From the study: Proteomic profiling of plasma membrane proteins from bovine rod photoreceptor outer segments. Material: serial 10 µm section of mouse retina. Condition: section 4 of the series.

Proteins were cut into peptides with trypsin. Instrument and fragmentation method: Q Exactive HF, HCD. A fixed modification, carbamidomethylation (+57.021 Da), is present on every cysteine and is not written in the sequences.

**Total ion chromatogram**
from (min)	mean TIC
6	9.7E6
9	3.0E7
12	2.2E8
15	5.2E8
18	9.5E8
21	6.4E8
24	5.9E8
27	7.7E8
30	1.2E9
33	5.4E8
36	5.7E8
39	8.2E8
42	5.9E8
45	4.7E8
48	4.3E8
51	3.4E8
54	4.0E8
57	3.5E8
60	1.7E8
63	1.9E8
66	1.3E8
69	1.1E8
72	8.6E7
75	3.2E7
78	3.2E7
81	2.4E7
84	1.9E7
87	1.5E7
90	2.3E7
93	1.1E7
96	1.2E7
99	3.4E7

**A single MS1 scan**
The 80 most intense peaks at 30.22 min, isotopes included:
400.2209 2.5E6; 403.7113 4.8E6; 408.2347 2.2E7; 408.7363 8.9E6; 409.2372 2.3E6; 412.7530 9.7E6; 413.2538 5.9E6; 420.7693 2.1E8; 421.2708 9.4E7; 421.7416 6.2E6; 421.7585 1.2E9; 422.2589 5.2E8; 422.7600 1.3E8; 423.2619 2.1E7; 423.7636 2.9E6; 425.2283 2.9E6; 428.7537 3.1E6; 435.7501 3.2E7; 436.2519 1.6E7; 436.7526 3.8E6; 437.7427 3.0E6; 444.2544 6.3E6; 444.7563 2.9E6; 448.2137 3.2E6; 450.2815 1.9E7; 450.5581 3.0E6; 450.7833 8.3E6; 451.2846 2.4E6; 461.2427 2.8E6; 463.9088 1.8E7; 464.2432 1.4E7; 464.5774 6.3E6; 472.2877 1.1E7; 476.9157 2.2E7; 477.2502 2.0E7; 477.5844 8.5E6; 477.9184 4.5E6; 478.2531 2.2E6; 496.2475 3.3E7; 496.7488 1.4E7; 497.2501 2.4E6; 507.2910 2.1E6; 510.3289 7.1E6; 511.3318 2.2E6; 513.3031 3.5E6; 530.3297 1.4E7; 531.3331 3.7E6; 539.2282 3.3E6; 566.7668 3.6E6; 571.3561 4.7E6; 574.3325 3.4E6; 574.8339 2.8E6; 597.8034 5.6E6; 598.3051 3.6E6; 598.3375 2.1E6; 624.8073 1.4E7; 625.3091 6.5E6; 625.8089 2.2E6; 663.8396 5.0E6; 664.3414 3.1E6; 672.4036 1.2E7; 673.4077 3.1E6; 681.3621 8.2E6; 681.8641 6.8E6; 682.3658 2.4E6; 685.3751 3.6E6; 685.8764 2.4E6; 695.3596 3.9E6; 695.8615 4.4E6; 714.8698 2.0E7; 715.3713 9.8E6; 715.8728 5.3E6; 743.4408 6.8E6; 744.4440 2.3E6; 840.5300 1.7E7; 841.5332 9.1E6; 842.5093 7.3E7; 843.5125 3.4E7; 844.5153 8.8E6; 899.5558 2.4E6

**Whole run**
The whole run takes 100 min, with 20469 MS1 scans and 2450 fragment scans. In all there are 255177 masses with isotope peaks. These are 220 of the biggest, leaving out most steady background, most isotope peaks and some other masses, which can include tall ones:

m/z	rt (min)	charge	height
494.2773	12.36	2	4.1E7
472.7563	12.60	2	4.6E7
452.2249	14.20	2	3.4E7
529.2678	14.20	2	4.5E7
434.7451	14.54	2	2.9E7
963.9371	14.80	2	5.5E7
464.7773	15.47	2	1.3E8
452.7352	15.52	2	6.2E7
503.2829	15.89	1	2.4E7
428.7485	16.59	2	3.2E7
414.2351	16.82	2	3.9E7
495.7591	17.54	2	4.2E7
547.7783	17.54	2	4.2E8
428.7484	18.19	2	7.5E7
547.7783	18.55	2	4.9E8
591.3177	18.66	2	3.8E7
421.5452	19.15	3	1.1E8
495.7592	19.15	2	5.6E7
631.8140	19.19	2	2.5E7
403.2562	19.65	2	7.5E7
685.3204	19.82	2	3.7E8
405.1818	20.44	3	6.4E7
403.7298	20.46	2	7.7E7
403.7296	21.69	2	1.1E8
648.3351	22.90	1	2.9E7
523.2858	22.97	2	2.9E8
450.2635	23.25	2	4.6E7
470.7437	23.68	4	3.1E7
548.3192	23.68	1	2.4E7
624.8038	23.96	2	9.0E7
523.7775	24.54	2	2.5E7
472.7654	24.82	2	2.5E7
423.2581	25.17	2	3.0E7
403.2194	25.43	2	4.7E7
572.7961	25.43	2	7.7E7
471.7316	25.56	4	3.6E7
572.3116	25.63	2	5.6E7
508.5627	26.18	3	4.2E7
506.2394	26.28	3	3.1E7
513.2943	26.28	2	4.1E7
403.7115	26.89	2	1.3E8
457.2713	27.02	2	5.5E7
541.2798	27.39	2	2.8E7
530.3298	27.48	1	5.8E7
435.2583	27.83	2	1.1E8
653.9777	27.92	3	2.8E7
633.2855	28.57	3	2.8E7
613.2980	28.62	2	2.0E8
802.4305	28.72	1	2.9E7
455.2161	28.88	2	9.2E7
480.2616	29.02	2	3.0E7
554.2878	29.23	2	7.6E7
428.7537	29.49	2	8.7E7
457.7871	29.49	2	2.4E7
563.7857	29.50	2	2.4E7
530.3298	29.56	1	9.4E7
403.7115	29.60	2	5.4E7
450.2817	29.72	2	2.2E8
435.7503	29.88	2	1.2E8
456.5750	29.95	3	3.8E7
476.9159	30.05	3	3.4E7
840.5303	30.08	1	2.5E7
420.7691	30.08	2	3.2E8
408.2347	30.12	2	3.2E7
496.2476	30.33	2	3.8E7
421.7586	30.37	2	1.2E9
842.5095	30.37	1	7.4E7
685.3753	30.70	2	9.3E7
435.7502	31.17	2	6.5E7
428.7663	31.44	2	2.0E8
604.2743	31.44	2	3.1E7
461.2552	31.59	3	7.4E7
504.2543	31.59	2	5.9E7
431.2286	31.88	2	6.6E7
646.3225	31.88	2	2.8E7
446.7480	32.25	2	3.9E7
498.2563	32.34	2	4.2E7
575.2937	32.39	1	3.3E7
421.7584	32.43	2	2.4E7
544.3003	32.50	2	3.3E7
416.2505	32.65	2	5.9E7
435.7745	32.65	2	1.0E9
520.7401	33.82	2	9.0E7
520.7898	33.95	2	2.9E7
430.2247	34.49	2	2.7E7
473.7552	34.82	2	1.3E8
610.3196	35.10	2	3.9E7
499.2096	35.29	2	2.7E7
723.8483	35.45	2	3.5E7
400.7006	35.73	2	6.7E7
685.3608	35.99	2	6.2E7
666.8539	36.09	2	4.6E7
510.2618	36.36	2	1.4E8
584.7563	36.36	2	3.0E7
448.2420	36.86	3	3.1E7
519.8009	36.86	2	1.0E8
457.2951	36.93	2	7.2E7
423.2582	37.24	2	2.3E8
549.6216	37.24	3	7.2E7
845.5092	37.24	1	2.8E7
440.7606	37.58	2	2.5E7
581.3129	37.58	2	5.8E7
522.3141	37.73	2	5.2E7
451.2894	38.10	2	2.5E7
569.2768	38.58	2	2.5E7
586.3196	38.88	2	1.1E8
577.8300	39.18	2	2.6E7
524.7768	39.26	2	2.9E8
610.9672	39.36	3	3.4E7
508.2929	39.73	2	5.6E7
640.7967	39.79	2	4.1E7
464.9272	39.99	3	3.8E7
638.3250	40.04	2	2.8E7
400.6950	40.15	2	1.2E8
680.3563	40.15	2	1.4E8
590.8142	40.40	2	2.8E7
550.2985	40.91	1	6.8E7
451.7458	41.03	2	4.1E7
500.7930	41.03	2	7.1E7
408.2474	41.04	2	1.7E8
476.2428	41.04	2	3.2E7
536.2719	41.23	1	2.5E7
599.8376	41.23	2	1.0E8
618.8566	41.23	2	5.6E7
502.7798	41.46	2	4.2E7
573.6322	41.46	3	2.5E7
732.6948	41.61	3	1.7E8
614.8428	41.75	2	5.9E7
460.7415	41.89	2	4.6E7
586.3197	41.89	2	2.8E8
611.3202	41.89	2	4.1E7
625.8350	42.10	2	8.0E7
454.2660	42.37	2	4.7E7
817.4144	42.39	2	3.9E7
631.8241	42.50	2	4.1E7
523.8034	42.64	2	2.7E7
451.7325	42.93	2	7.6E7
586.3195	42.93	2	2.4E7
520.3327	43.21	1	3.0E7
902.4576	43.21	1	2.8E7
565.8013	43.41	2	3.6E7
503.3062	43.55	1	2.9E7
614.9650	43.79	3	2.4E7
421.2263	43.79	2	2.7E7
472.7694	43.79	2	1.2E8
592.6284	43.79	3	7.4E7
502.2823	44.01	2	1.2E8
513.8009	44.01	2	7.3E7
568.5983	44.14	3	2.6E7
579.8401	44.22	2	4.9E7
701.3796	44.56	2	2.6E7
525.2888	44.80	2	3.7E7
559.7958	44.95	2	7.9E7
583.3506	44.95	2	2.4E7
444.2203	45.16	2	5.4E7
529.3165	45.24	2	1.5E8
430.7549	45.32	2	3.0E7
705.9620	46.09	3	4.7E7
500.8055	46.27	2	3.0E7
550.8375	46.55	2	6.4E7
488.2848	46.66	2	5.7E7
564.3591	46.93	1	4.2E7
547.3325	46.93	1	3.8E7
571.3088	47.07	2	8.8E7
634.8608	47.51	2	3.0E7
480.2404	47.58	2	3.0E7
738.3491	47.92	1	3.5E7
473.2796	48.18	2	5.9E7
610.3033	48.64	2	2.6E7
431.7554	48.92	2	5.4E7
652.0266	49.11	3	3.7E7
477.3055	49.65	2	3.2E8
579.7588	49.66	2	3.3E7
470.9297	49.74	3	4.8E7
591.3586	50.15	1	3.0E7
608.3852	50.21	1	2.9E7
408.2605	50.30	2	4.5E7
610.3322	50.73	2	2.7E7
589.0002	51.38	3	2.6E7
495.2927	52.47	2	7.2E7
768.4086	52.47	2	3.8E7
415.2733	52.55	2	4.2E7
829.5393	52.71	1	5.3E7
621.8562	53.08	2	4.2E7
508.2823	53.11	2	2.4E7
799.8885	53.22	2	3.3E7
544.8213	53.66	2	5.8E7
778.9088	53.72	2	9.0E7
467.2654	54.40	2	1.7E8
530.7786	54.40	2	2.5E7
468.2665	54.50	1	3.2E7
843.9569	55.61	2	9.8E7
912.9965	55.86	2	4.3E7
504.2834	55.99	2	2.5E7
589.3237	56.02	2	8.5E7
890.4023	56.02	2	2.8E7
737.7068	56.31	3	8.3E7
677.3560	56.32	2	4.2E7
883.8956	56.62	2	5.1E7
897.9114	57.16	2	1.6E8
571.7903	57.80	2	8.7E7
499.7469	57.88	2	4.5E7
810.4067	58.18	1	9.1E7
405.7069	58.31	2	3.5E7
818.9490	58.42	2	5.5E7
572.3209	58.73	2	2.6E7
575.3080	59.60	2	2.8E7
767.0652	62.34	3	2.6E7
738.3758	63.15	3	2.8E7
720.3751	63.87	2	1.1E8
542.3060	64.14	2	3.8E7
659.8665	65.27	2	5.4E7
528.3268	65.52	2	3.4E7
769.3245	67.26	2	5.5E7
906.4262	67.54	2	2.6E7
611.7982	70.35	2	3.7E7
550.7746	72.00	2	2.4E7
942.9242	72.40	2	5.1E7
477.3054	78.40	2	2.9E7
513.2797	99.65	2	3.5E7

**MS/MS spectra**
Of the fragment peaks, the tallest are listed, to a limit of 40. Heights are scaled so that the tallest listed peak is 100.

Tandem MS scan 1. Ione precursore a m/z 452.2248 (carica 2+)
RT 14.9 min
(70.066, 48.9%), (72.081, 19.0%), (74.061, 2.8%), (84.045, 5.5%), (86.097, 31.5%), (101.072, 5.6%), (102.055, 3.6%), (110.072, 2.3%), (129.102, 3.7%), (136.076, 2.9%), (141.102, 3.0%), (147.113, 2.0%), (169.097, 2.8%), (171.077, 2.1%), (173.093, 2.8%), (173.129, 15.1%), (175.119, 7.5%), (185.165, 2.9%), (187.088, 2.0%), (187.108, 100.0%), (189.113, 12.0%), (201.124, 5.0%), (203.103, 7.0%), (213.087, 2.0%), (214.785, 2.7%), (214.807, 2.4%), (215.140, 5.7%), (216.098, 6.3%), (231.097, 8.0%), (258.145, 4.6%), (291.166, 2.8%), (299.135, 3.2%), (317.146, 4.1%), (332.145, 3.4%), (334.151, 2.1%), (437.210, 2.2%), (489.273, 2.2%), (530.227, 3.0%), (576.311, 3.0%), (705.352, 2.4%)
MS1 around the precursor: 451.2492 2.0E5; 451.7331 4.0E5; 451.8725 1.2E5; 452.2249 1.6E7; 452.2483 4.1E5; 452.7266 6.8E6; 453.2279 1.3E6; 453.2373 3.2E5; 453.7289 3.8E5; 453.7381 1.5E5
Peak annotations:
- y2, 187.108
- imm P, 70.066
- imm V, 72.081
- b2, 231.097
- a2, 203.103
- int(SQ), 216.098
- imm Q, 101.072
- imm E-H2O, 84.045
- y3, 258.145
- int(TSQ), 317.146
- imm E, 102.055
- b3, 332.145
- int(TSQ-H2O), 299.135
- y2-H2O, 169.097
- a1, 74.061
- b2-H2O, 213.087
Top hit: TETSQVAPA
Confidence in the match: fairly high, 90%
From: Rhodopsin (Rho, P15409)

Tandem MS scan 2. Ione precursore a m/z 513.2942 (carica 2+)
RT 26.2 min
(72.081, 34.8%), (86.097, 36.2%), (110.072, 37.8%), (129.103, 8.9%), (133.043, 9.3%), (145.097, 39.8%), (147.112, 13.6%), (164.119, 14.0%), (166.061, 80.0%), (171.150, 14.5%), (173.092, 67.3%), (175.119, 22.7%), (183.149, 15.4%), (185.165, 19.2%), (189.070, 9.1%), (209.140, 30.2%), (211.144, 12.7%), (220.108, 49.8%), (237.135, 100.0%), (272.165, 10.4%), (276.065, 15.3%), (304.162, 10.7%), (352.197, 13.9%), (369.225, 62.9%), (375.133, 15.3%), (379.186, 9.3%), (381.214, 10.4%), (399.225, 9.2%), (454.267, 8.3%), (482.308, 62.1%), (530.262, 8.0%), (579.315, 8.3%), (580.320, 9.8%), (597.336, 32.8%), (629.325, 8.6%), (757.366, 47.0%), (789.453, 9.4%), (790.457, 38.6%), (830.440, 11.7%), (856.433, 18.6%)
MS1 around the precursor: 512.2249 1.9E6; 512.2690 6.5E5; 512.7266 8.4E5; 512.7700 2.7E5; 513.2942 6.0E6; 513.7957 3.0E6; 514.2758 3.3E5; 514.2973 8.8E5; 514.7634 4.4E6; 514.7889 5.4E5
Peak annotations:
- b2, 237.135
- imm H, 110.072
- imm L/I, 86.097
- imm V, 72.081
- a2, 209.140
- y1, 147.112
- y7, 789.453
- int(PIST), 399.225
- y1-H2O, 129.103
- y5, 579.315
- int(PISTM), 530.262
Top hit: VHPISTMIK
Confidence in the match: fairly high, 90%
From: L-lactate dehydrogenase A chain (Ldha, P06151)

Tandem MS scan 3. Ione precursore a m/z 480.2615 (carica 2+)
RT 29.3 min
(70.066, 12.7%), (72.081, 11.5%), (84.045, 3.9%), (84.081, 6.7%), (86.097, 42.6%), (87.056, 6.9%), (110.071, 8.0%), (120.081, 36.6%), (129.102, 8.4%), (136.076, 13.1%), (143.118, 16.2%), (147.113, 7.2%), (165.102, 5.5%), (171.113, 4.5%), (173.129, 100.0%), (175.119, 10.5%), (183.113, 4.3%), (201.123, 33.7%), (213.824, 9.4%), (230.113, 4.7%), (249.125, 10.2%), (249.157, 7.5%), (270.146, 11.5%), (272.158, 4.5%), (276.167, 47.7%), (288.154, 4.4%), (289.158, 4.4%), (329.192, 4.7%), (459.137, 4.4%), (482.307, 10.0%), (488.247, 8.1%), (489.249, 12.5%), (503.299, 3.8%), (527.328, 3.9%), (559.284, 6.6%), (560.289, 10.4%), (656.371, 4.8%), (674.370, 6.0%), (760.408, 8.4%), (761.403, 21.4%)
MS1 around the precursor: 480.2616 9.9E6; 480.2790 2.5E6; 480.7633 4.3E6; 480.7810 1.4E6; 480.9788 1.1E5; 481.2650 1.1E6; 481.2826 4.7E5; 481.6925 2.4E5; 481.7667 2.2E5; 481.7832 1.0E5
Peak annotations:
- a2, 173.129
- y2, 276.167
- imm L/I, 86.097
- b2, 201.123
- imm P, 70.066
- b3-H2O, 270.146
- y1, 175.119
- b3, 288.154
- b2-H2O, 183.113
Top hit: SLSTPPTTR
Confidence in the match: fairly high, 85%
Also possible: none of these (very low, 15%)
From: Exonuclease 1 (EXO1, E1BF15, Bos taurus)

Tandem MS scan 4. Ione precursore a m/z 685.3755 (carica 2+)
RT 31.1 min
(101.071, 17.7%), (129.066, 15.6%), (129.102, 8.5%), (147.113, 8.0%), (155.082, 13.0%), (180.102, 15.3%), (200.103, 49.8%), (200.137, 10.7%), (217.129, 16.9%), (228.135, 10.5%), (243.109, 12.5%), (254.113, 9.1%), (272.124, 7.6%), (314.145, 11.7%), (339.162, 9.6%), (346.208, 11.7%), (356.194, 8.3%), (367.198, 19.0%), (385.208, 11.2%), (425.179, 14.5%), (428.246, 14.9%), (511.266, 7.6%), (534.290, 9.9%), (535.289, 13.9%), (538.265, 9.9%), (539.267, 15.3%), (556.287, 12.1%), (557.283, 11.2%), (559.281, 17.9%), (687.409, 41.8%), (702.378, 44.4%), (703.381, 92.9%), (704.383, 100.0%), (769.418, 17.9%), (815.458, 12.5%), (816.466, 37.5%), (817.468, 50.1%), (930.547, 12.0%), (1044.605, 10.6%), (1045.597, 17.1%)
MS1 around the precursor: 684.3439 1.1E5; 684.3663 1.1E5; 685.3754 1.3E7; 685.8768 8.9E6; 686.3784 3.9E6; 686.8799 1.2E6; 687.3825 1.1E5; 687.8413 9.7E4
Peak annotations:
- b3, 200.103
- y8, 702.378
- a2, 101.071
- b2, 129.066
- b5-NH3, 425.179
- y9, 815.458
- y4, 346.208
- int(AQN), 314.145
- y6, 534.290
- b6-NH3, 538.265
- y1-H2O, 129.102
- int(QNI), 356.194
- y1, 147.113
Top hit: GAAQNIIPASTGAAK
Confidence in the match: high, 99%
From: Glyceraldehyde-3-phosphate dehydrogenase (Gapdh, P16858)

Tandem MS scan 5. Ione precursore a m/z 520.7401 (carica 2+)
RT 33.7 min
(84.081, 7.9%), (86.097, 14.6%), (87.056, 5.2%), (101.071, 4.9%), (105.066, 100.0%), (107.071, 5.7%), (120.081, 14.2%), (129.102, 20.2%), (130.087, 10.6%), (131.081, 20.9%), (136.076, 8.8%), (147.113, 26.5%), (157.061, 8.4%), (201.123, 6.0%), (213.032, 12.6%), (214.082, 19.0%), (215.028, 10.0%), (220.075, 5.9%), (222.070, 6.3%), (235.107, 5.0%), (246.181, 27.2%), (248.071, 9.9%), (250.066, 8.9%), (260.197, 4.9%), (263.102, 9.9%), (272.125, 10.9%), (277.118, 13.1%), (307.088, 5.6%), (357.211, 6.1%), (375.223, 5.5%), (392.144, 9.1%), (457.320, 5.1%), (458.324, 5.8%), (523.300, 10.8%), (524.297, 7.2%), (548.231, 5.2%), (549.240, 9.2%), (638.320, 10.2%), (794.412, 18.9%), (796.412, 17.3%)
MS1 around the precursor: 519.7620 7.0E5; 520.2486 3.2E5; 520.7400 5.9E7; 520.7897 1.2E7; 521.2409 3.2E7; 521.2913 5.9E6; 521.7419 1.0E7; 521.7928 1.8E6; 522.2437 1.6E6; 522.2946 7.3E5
Peak annotations:
- y2, 246.181
- y1, 147.113
- y1-H2O, 129.102
- imm F, 120.081
- int(GVD), 272.125
- y1-NH3, 130.087
- b2, 248.071
- int(DFE), 392.144
- imm K-NH3, 84.081
- y3-H2O, 357.211
- a2, 220.075
- y3, 375.223
Top hit: SCGVDFEVK
Confidence in the match: high, 98%
From: S-arrestin (Sag, P20443)

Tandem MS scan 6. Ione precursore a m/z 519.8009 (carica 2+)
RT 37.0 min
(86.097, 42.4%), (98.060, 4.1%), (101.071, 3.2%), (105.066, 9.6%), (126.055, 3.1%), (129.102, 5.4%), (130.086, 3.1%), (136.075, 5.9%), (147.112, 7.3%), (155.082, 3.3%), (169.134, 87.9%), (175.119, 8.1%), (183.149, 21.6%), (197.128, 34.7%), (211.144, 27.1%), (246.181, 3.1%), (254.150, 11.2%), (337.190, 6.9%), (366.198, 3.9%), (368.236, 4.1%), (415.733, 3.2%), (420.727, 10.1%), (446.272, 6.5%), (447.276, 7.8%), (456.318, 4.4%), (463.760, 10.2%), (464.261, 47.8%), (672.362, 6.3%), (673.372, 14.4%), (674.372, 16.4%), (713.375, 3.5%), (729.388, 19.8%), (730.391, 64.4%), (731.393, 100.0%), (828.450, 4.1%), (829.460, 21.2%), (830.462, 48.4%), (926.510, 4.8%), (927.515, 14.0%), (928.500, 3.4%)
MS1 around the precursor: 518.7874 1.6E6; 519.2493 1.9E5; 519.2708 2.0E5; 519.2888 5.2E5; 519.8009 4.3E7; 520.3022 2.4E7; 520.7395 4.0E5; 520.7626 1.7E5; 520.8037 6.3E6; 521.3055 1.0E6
Peak annotations:
- imm L/I, 86.097
- b2, 211.144
- a2, 183.149
- y7, 729.388
- y1, 175.119
- y4, 446.272
- y6, 672.362
- y8, 828.450
Top hit: IPVGPETLGR
Confidence in the match: high, 99%
From: ATP synthase F(1) complex catalytic subunit beta, mitochondrial (Atp5f1b, P56480)

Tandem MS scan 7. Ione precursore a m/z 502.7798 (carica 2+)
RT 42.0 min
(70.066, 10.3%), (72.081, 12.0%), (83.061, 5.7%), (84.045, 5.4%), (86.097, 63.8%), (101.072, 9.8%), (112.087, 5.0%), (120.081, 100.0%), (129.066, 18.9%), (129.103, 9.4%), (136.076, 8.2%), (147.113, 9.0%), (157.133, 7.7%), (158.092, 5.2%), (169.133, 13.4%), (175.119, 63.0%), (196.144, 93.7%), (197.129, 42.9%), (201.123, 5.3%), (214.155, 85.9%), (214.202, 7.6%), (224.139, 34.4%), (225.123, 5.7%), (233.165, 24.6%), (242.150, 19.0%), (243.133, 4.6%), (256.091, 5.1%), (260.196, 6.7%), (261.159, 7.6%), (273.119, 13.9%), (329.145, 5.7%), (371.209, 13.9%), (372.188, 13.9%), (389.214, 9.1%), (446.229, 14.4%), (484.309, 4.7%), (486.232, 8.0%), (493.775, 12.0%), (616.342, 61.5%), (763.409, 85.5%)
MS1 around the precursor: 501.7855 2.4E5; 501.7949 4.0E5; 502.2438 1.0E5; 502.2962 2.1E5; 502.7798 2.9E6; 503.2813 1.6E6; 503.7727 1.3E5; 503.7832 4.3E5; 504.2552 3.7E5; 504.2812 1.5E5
Peak annotations:
- imm F, 120.081
- a2, 214.155
- y7, 763.409
- imm L/I, 86.097
- y1, 175.119
- b6, 616.342
- b2-H2O, 224.139
- int(IF-CO), 233.165
- b2, 242.150
- y4, 446.229
- b3-NH3, 372.188
- y2-NH3, 273.119
- b3-H2O, 371.209
- imm V, 72.081
- precursor-H2O(2+), 493.775
- a1, 101.072
- b3, 389.214
- y5-NH3, 486.232
- int(IF), 261.159
- b2-NH3, 225.123
- int(GGVD), 329.145
- imm Q-NH3, 84.045
- y1-NH3, 158.092
- imm R-NH3, 112.087
Top hit: QIFLGGVDR
Confidence in the match: high, 98%
From: ADP/ATP translocase 1 (Slc25a4, P48962)

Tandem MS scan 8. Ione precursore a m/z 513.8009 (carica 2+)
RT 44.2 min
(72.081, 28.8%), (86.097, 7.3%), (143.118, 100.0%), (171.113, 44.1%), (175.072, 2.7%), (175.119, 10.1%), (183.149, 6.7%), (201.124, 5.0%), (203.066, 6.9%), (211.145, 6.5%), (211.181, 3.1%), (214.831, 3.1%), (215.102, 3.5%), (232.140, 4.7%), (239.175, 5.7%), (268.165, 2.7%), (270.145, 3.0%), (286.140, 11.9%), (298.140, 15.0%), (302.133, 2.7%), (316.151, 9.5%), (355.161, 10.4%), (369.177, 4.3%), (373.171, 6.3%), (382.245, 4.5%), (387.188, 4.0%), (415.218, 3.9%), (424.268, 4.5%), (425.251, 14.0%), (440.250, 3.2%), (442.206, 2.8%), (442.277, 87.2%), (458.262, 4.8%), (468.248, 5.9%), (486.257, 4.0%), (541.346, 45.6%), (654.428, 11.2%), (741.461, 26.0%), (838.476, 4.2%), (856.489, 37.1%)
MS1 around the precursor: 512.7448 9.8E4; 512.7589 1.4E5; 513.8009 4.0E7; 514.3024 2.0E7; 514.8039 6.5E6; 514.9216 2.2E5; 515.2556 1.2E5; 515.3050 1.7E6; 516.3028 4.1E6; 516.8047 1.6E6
Peak annotations:
- a2, 143.118
- y4, 442.277
- y5, 541.346
- b2, 171.113
- y8, 856.489
- imm V, 72.081
- y7, 741.461
- int(DSL-H2O), 298.140
- y4-NH3, 425.251
- b3, 286.140
- y6, 654.428
- b4-H2O, 355.161
- y1, 175.119
- int(DSL), 316.151
- imm L/I, 86.097
- int(DS), 203.066
- int(PI-CO), 183.149
- int(PI), 211.145
- b4, 373.171
- b5-H2O, 468.248
- int(SL), 201.124
- a5, 458.262
- y2, 232.140
- y4-H2O, 424.268
- y8-H2O, 838.476
- b5, 486.257
- int(VDSL), 415.218
- int(VD), 215.102
- int(VDS), 302.133
- int(DS-CO), 175.072
- int(PIG), 268.165
Top hit: AVDSLVPIGR
Confidence in the match: high, 99%
From: ATP synthase F(1) complex subunit alpha, mitochondrial (Atp5f1a, Q03265)

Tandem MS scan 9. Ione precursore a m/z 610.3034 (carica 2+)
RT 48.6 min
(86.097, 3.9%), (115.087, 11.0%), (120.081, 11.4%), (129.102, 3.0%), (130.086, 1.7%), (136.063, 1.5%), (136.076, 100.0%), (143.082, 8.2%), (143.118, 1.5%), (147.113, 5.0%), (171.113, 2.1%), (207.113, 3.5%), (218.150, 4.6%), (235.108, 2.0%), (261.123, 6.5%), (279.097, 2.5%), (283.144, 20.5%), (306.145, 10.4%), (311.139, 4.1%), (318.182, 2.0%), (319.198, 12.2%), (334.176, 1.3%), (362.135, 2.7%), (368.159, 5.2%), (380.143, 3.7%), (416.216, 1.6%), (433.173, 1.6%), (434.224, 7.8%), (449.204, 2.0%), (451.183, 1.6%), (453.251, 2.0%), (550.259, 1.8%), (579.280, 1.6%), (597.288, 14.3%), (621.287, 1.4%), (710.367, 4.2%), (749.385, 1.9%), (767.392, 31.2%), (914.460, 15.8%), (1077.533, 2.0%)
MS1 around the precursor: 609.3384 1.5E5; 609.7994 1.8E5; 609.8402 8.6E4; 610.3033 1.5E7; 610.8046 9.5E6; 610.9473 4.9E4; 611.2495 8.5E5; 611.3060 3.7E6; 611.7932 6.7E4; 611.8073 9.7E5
Peak annotations:
- imm Y, 136.076
- y7, 767.392
- int(YF-CO), 283.144
- y8, 914.460
- y5, 597.288
- y3, 319.198
- imm F, 120.081
- a2, 115.087
- b3, 306.145
- b2, 143.082
- y4, 434.224
- int(YFG), 368.159
- y1, 147.113
- y2, 218.150
- y6, 710.367
- int(YF), 311.139
- imm L/I, 86.097
- int(YDT), 380.143
- int(AY-CO), 207.113
- y1-H2O, 129.102
- int(YDT-H2O), 362.135
- int(YD), 279.097
- int(GI), 171.113
- int(AY), 235.108
- int(FGI), 318.182
- int(GIYD), 449.204
- y9, 1077.533
- y7-H2O, 749.385
- y1-NH3, 130.086
- y4-H2O, 416.216
- int(YDTA), 451.183
- y5-H2O, 579.280
- int(GI-CO), 143.118
- int(GIY), 334.176
Top hit: AAYFGIYDTAK
Confidence in the match: high, 99%
From: ADP/ATP translocase 2 (Slc25a5, P51881) (or a close relative)

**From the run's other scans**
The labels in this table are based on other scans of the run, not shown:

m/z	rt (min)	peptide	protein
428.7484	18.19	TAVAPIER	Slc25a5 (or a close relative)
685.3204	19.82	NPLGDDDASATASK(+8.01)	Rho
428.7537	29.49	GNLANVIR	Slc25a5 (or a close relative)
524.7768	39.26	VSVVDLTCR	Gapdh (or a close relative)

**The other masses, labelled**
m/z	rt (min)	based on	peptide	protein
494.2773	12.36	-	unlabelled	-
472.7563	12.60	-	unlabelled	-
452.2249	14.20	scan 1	TETSQVAPA	Rho
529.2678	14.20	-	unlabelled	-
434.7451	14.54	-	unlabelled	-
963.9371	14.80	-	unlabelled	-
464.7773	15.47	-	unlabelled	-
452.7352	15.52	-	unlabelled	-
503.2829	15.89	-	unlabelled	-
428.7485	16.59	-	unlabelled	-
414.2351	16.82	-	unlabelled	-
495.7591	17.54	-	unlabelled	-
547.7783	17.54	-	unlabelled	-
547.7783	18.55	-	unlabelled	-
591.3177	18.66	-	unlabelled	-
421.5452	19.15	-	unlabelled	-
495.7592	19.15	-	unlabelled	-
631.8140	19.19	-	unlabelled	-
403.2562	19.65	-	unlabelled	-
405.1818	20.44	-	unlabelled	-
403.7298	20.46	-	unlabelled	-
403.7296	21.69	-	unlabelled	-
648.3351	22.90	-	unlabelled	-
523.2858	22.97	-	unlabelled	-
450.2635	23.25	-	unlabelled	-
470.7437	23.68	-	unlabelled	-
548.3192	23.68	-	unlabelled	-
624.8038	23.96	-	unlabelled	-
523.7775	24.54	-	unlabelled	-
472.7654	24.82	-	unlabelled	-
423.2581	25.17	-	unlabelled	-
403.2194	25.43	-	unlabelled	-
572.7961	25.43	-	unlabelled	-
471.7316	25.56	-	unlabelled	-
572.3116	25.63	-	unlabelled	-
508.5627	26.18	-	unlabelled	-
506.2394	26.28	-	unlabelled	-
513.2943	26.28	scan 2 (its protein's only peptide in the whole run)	VHPISTMIK	Ldha (rests on one peptide)
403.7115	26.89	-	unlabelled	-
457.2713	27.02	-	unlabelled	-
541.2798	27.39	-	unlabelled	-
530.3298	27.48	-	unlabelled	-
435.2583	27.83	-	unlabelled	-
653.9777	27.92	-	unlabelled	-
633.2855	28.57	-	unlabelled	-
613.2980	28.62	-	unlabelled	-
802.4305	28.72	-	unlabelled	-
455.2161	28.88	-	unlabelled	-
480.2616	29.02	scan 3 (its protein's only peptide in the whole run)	SLSTPPTTR	EXO1 (rests on one peptide)
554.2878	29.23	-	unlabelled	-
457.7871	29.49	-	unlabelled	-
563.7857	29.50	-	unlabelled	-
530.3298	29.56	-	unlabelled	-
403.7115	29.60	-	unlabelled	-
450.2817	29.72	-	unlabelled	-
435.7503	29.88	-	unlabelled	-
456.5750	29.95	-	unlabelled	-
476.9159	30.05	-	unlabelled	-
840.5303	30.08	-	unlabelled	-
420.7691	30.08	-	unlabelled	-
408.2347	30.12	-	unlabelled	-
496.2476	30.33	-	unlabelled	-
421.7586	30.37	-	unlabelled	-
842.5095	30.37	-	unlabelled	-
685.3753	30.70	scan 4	GAAQNIIPASTGAAK	Gapdh
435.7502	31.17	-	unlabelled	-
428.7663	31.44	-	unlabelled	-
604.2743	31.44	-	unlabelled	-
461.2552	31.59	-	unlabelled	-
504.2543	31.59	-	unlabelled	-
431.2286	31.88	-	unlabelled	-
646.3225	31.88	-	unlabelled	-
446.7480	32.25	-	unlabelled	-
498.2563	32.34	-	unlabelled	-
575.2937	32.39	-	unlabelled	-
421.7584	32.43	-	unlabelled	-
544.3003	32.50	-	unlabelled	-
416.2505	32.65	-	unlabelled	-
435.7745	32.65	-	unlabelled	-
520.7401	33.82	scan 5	SCGVDFEVK	Sag
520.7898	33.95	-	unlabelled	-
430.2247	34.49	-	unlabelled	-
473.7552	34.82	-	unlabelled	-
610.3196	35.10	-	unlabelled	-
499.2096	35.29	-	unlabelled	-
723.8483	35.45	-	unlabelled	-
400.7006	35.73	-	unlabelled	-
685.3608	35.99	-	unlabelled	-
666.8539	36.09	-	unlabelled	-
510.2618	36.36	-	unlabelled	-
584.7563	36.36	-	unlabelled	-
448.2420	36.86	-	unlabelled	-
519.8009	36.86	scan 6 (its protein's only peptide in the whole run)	IPVGPETLGR	Atp5f1b (rests on one peptide)
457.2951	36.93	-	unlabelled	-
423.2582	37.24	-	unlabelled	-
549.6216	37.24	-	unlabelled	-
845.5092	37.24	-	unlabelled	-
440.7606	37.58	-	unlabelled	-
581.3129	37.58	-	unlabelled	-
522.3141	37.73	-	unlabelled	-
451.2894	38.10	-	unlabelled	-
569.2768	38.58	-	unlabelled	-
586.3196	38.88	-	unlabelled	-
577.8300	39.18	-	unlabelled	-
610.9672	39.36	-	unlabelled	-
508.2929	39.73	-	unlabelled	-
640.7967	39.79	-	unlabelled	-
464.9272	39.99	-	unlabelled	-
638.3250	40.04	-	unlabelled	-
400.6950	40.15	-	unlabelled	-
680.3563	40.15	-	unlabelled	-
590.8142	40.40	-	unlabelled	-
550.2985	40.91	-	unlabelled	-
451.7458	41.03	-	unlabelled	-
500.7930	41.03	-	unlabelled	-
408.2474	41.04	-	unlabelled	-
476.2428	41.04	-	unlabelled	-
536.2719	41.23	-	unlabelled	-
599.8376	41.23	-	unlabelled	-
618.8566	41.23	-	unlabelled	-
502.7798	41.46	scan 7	QIFLGGVDR	Slc25a4
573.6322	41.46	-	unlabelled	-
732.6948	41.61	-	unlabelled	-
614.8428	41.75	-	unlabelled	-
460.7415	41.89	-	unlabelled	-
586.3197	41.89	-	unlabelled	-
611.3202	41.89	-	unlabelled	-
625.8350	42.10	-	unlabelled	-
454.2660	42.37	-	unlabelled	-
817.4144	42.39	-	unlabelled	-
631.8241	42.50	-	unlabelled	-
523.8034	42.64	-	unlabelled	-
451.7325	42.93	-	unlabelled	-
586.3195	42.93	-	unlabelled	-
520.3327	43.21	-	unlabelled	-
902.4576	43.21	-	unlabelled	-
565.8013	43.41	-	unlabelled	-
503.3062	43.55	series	probably an ethoxylated polymer, one of a series 44.026 Da apart in neutral mass	-
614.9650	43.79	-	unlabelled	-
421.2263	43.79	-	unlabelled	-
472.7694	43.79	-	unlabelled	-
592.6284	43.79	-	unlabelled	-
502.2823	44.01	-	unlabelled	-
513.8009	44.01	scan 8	AVDSLVPIGR	Atp5f1a
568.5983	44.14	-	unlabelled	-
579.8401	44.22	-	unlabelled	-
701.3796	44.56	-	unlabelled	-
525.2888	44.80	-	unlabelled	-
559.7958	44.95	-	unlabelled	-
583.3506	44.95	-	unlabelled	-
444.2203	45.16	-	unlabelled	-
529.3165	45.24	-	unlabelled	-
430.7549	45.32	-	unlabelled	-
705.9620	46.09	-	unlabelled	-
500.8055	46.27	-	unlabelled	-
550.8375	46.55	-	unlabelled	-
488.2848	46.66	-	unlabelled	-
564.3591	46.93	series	probably an ethoxylated polymer, one of a series 44.026 Da apart in neutral mass	-
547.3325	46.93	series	probably an ethoxylated polymer, one of a series 44.026 Da apart in neutral mass	-
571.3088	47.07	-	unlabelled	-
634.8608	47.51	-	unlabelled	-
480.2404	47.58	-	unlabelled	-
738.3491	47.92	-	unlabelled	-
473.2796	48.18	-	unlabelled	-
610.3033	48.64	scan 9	AAYFGIYDTAK	Slc25a5 (or a close relative)
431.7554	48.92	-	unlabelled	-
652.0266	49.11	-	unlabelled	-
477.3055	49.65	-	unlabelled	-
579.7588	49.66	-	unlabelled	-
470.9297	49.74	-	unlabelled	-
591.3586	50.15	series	probably an ethoxylated polymer, one of a series 44.026 Da apart in neutral mass	-
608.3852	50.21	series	probably an ethoxylated polymer, one of a series 44.026 Da apart in neutral mass	-
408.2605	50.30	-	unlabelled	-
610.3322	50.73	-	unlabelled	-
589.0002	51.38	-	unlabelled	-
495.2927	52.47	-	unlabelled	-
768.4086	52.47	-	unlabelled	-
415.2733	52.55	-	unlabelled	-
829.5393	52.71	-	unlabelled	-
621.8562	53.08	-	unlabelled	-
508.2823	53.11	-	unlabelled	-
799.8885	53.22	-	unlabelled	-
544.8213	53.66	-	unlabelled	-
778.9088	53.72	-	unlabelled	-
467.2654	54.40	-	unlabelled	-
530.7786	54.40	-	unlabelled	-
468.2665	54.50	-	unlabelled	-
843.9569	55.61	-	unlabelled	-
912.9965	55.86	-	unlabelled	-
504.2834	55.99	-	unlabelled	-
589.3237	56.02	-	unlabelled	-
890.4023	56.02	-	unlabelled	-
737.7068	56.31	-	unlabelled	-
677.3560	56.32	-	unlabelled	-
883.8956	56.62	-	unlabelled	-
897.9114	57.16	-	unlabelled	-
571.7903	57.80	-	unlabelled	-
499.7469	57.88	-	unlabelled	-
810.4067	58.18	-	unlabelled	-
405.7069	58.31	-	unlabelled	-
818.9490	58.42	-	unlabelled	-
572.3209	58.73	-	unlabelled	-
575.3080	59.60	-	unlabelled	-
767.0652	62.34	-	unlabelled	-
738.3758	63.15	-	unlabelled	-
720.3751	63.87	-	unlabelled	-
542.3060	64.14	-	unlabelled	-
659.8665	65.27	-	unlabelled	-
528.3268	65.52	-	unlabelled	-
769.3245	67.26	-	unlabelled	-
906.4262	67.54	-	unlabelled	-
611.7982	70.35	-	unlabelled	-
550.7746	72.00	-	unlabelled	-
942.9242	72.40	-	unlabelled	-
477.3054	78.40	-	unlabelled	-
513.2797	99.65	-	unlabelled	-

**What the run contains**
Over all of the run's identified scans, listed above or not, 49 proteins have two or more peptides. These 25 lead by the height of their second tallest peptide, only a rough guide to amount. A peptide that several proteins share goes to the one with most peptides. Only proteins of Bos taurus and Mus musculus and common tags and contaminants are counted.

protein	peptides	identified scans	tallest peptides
Glyceraldehyde-3-phosphate dehydrogenase (Gapdh, P16858)	2	6	2.9E8 9.3E7
ADP/ATP translocase 2 (Slc25a5, P51881) (or a close relative)	3	19	8.7E7 7.5E7 2.6E7
Rhodopsin (Rho, P15409)	3	209	3.7E8 3.4E7 2.4E6
ADP/ATP translocase 1 (Slc25a4, P48962)	2	15	4.2E7 2.2E7
Prominin-1 (Prom1, O54990)	3	23	1.7E7 1.4E7 3.9E6
Malate dehydrogenase, mitochondrial (Mdh2, P08249)	4	14	1.4E7 1.3E7 1.1E7
S-arrestin (Sag, P20443)	2	10	9.0E7 1.3E7
Retinal-specific phospholipid-transporting ATPase ABCA4 (Abca4, O35600)	5	34	1.4E7 1.2E7 1.1E7
ATP synthase F(1) complex subunit alpha, mitochondrial (Atp5f1a, Q03265)	3	36	7.3E7 1.1E7 8.7E6
Fructose-bisphosphate aldolase A (Aldoa, P05064)	2	22	2.4E7 9.5E6
ATP synthase F(1) complex subunit gamma, mitochondrial (Atp5f1c, Q91VR2)	2	17	1.5E7 9.5E6
Transmembrane protein 237 (Tmem237, Q3V0J1)	3	24	1.3E7 9.2E6 3.5E6
Heat shock protein HSP 90-alpha (Hsp90aa1, P07901)	3	31	1.7E7 9.1E6 7.6E6
Meckelin (Tmem67, Q8BR76)	4	22	8.8E6 7.9E6 5.1E6
Cadherin-related family member 1 (Cdhr1, Q8VHP6)	5	21	1.1E7 5.5E6 4.0E6
Elongation factor 1-alpha 1 (Eef1a1, P10126)	2	10	1.0E8 5.4E6
60 kDa heat shock protein, mitochondrial (Hspd1, P63038)	3	9	6.4E6 4.9E6 2.3E6
Hexokinase-2 (Hk2, O08528)	3	5	6.2E6 4.1E6 6.8E5
Pyruvate kinase PKM (Pkm, P52480)	3	19	9.9E7 3.2E6 3.6E5
Recoverin (Rcvrn, P34057)	2	8	1.7E7 3.1E6
Vesicle-fusing ATPase (Nsf, P46460)	2	4	4.9E6 2.2E6
Hexokinase-1 (Hk1, P17710)	2	4	3.9E6 2.2E6
GTP-binding nuclear protein Ran (Ran, P62827)	2	2	3.9E6 2.2E6
Rootletin (Crocc, Q8CJ40)	3	8	3.0E6 2.1E6 1.4E6
Sodium/potassium-transporting ATPase subunit alpha-3 (Atp1a3, Q6PIC6) (or a close relative)	3	8	1.9E7 2.1E6 2.6E5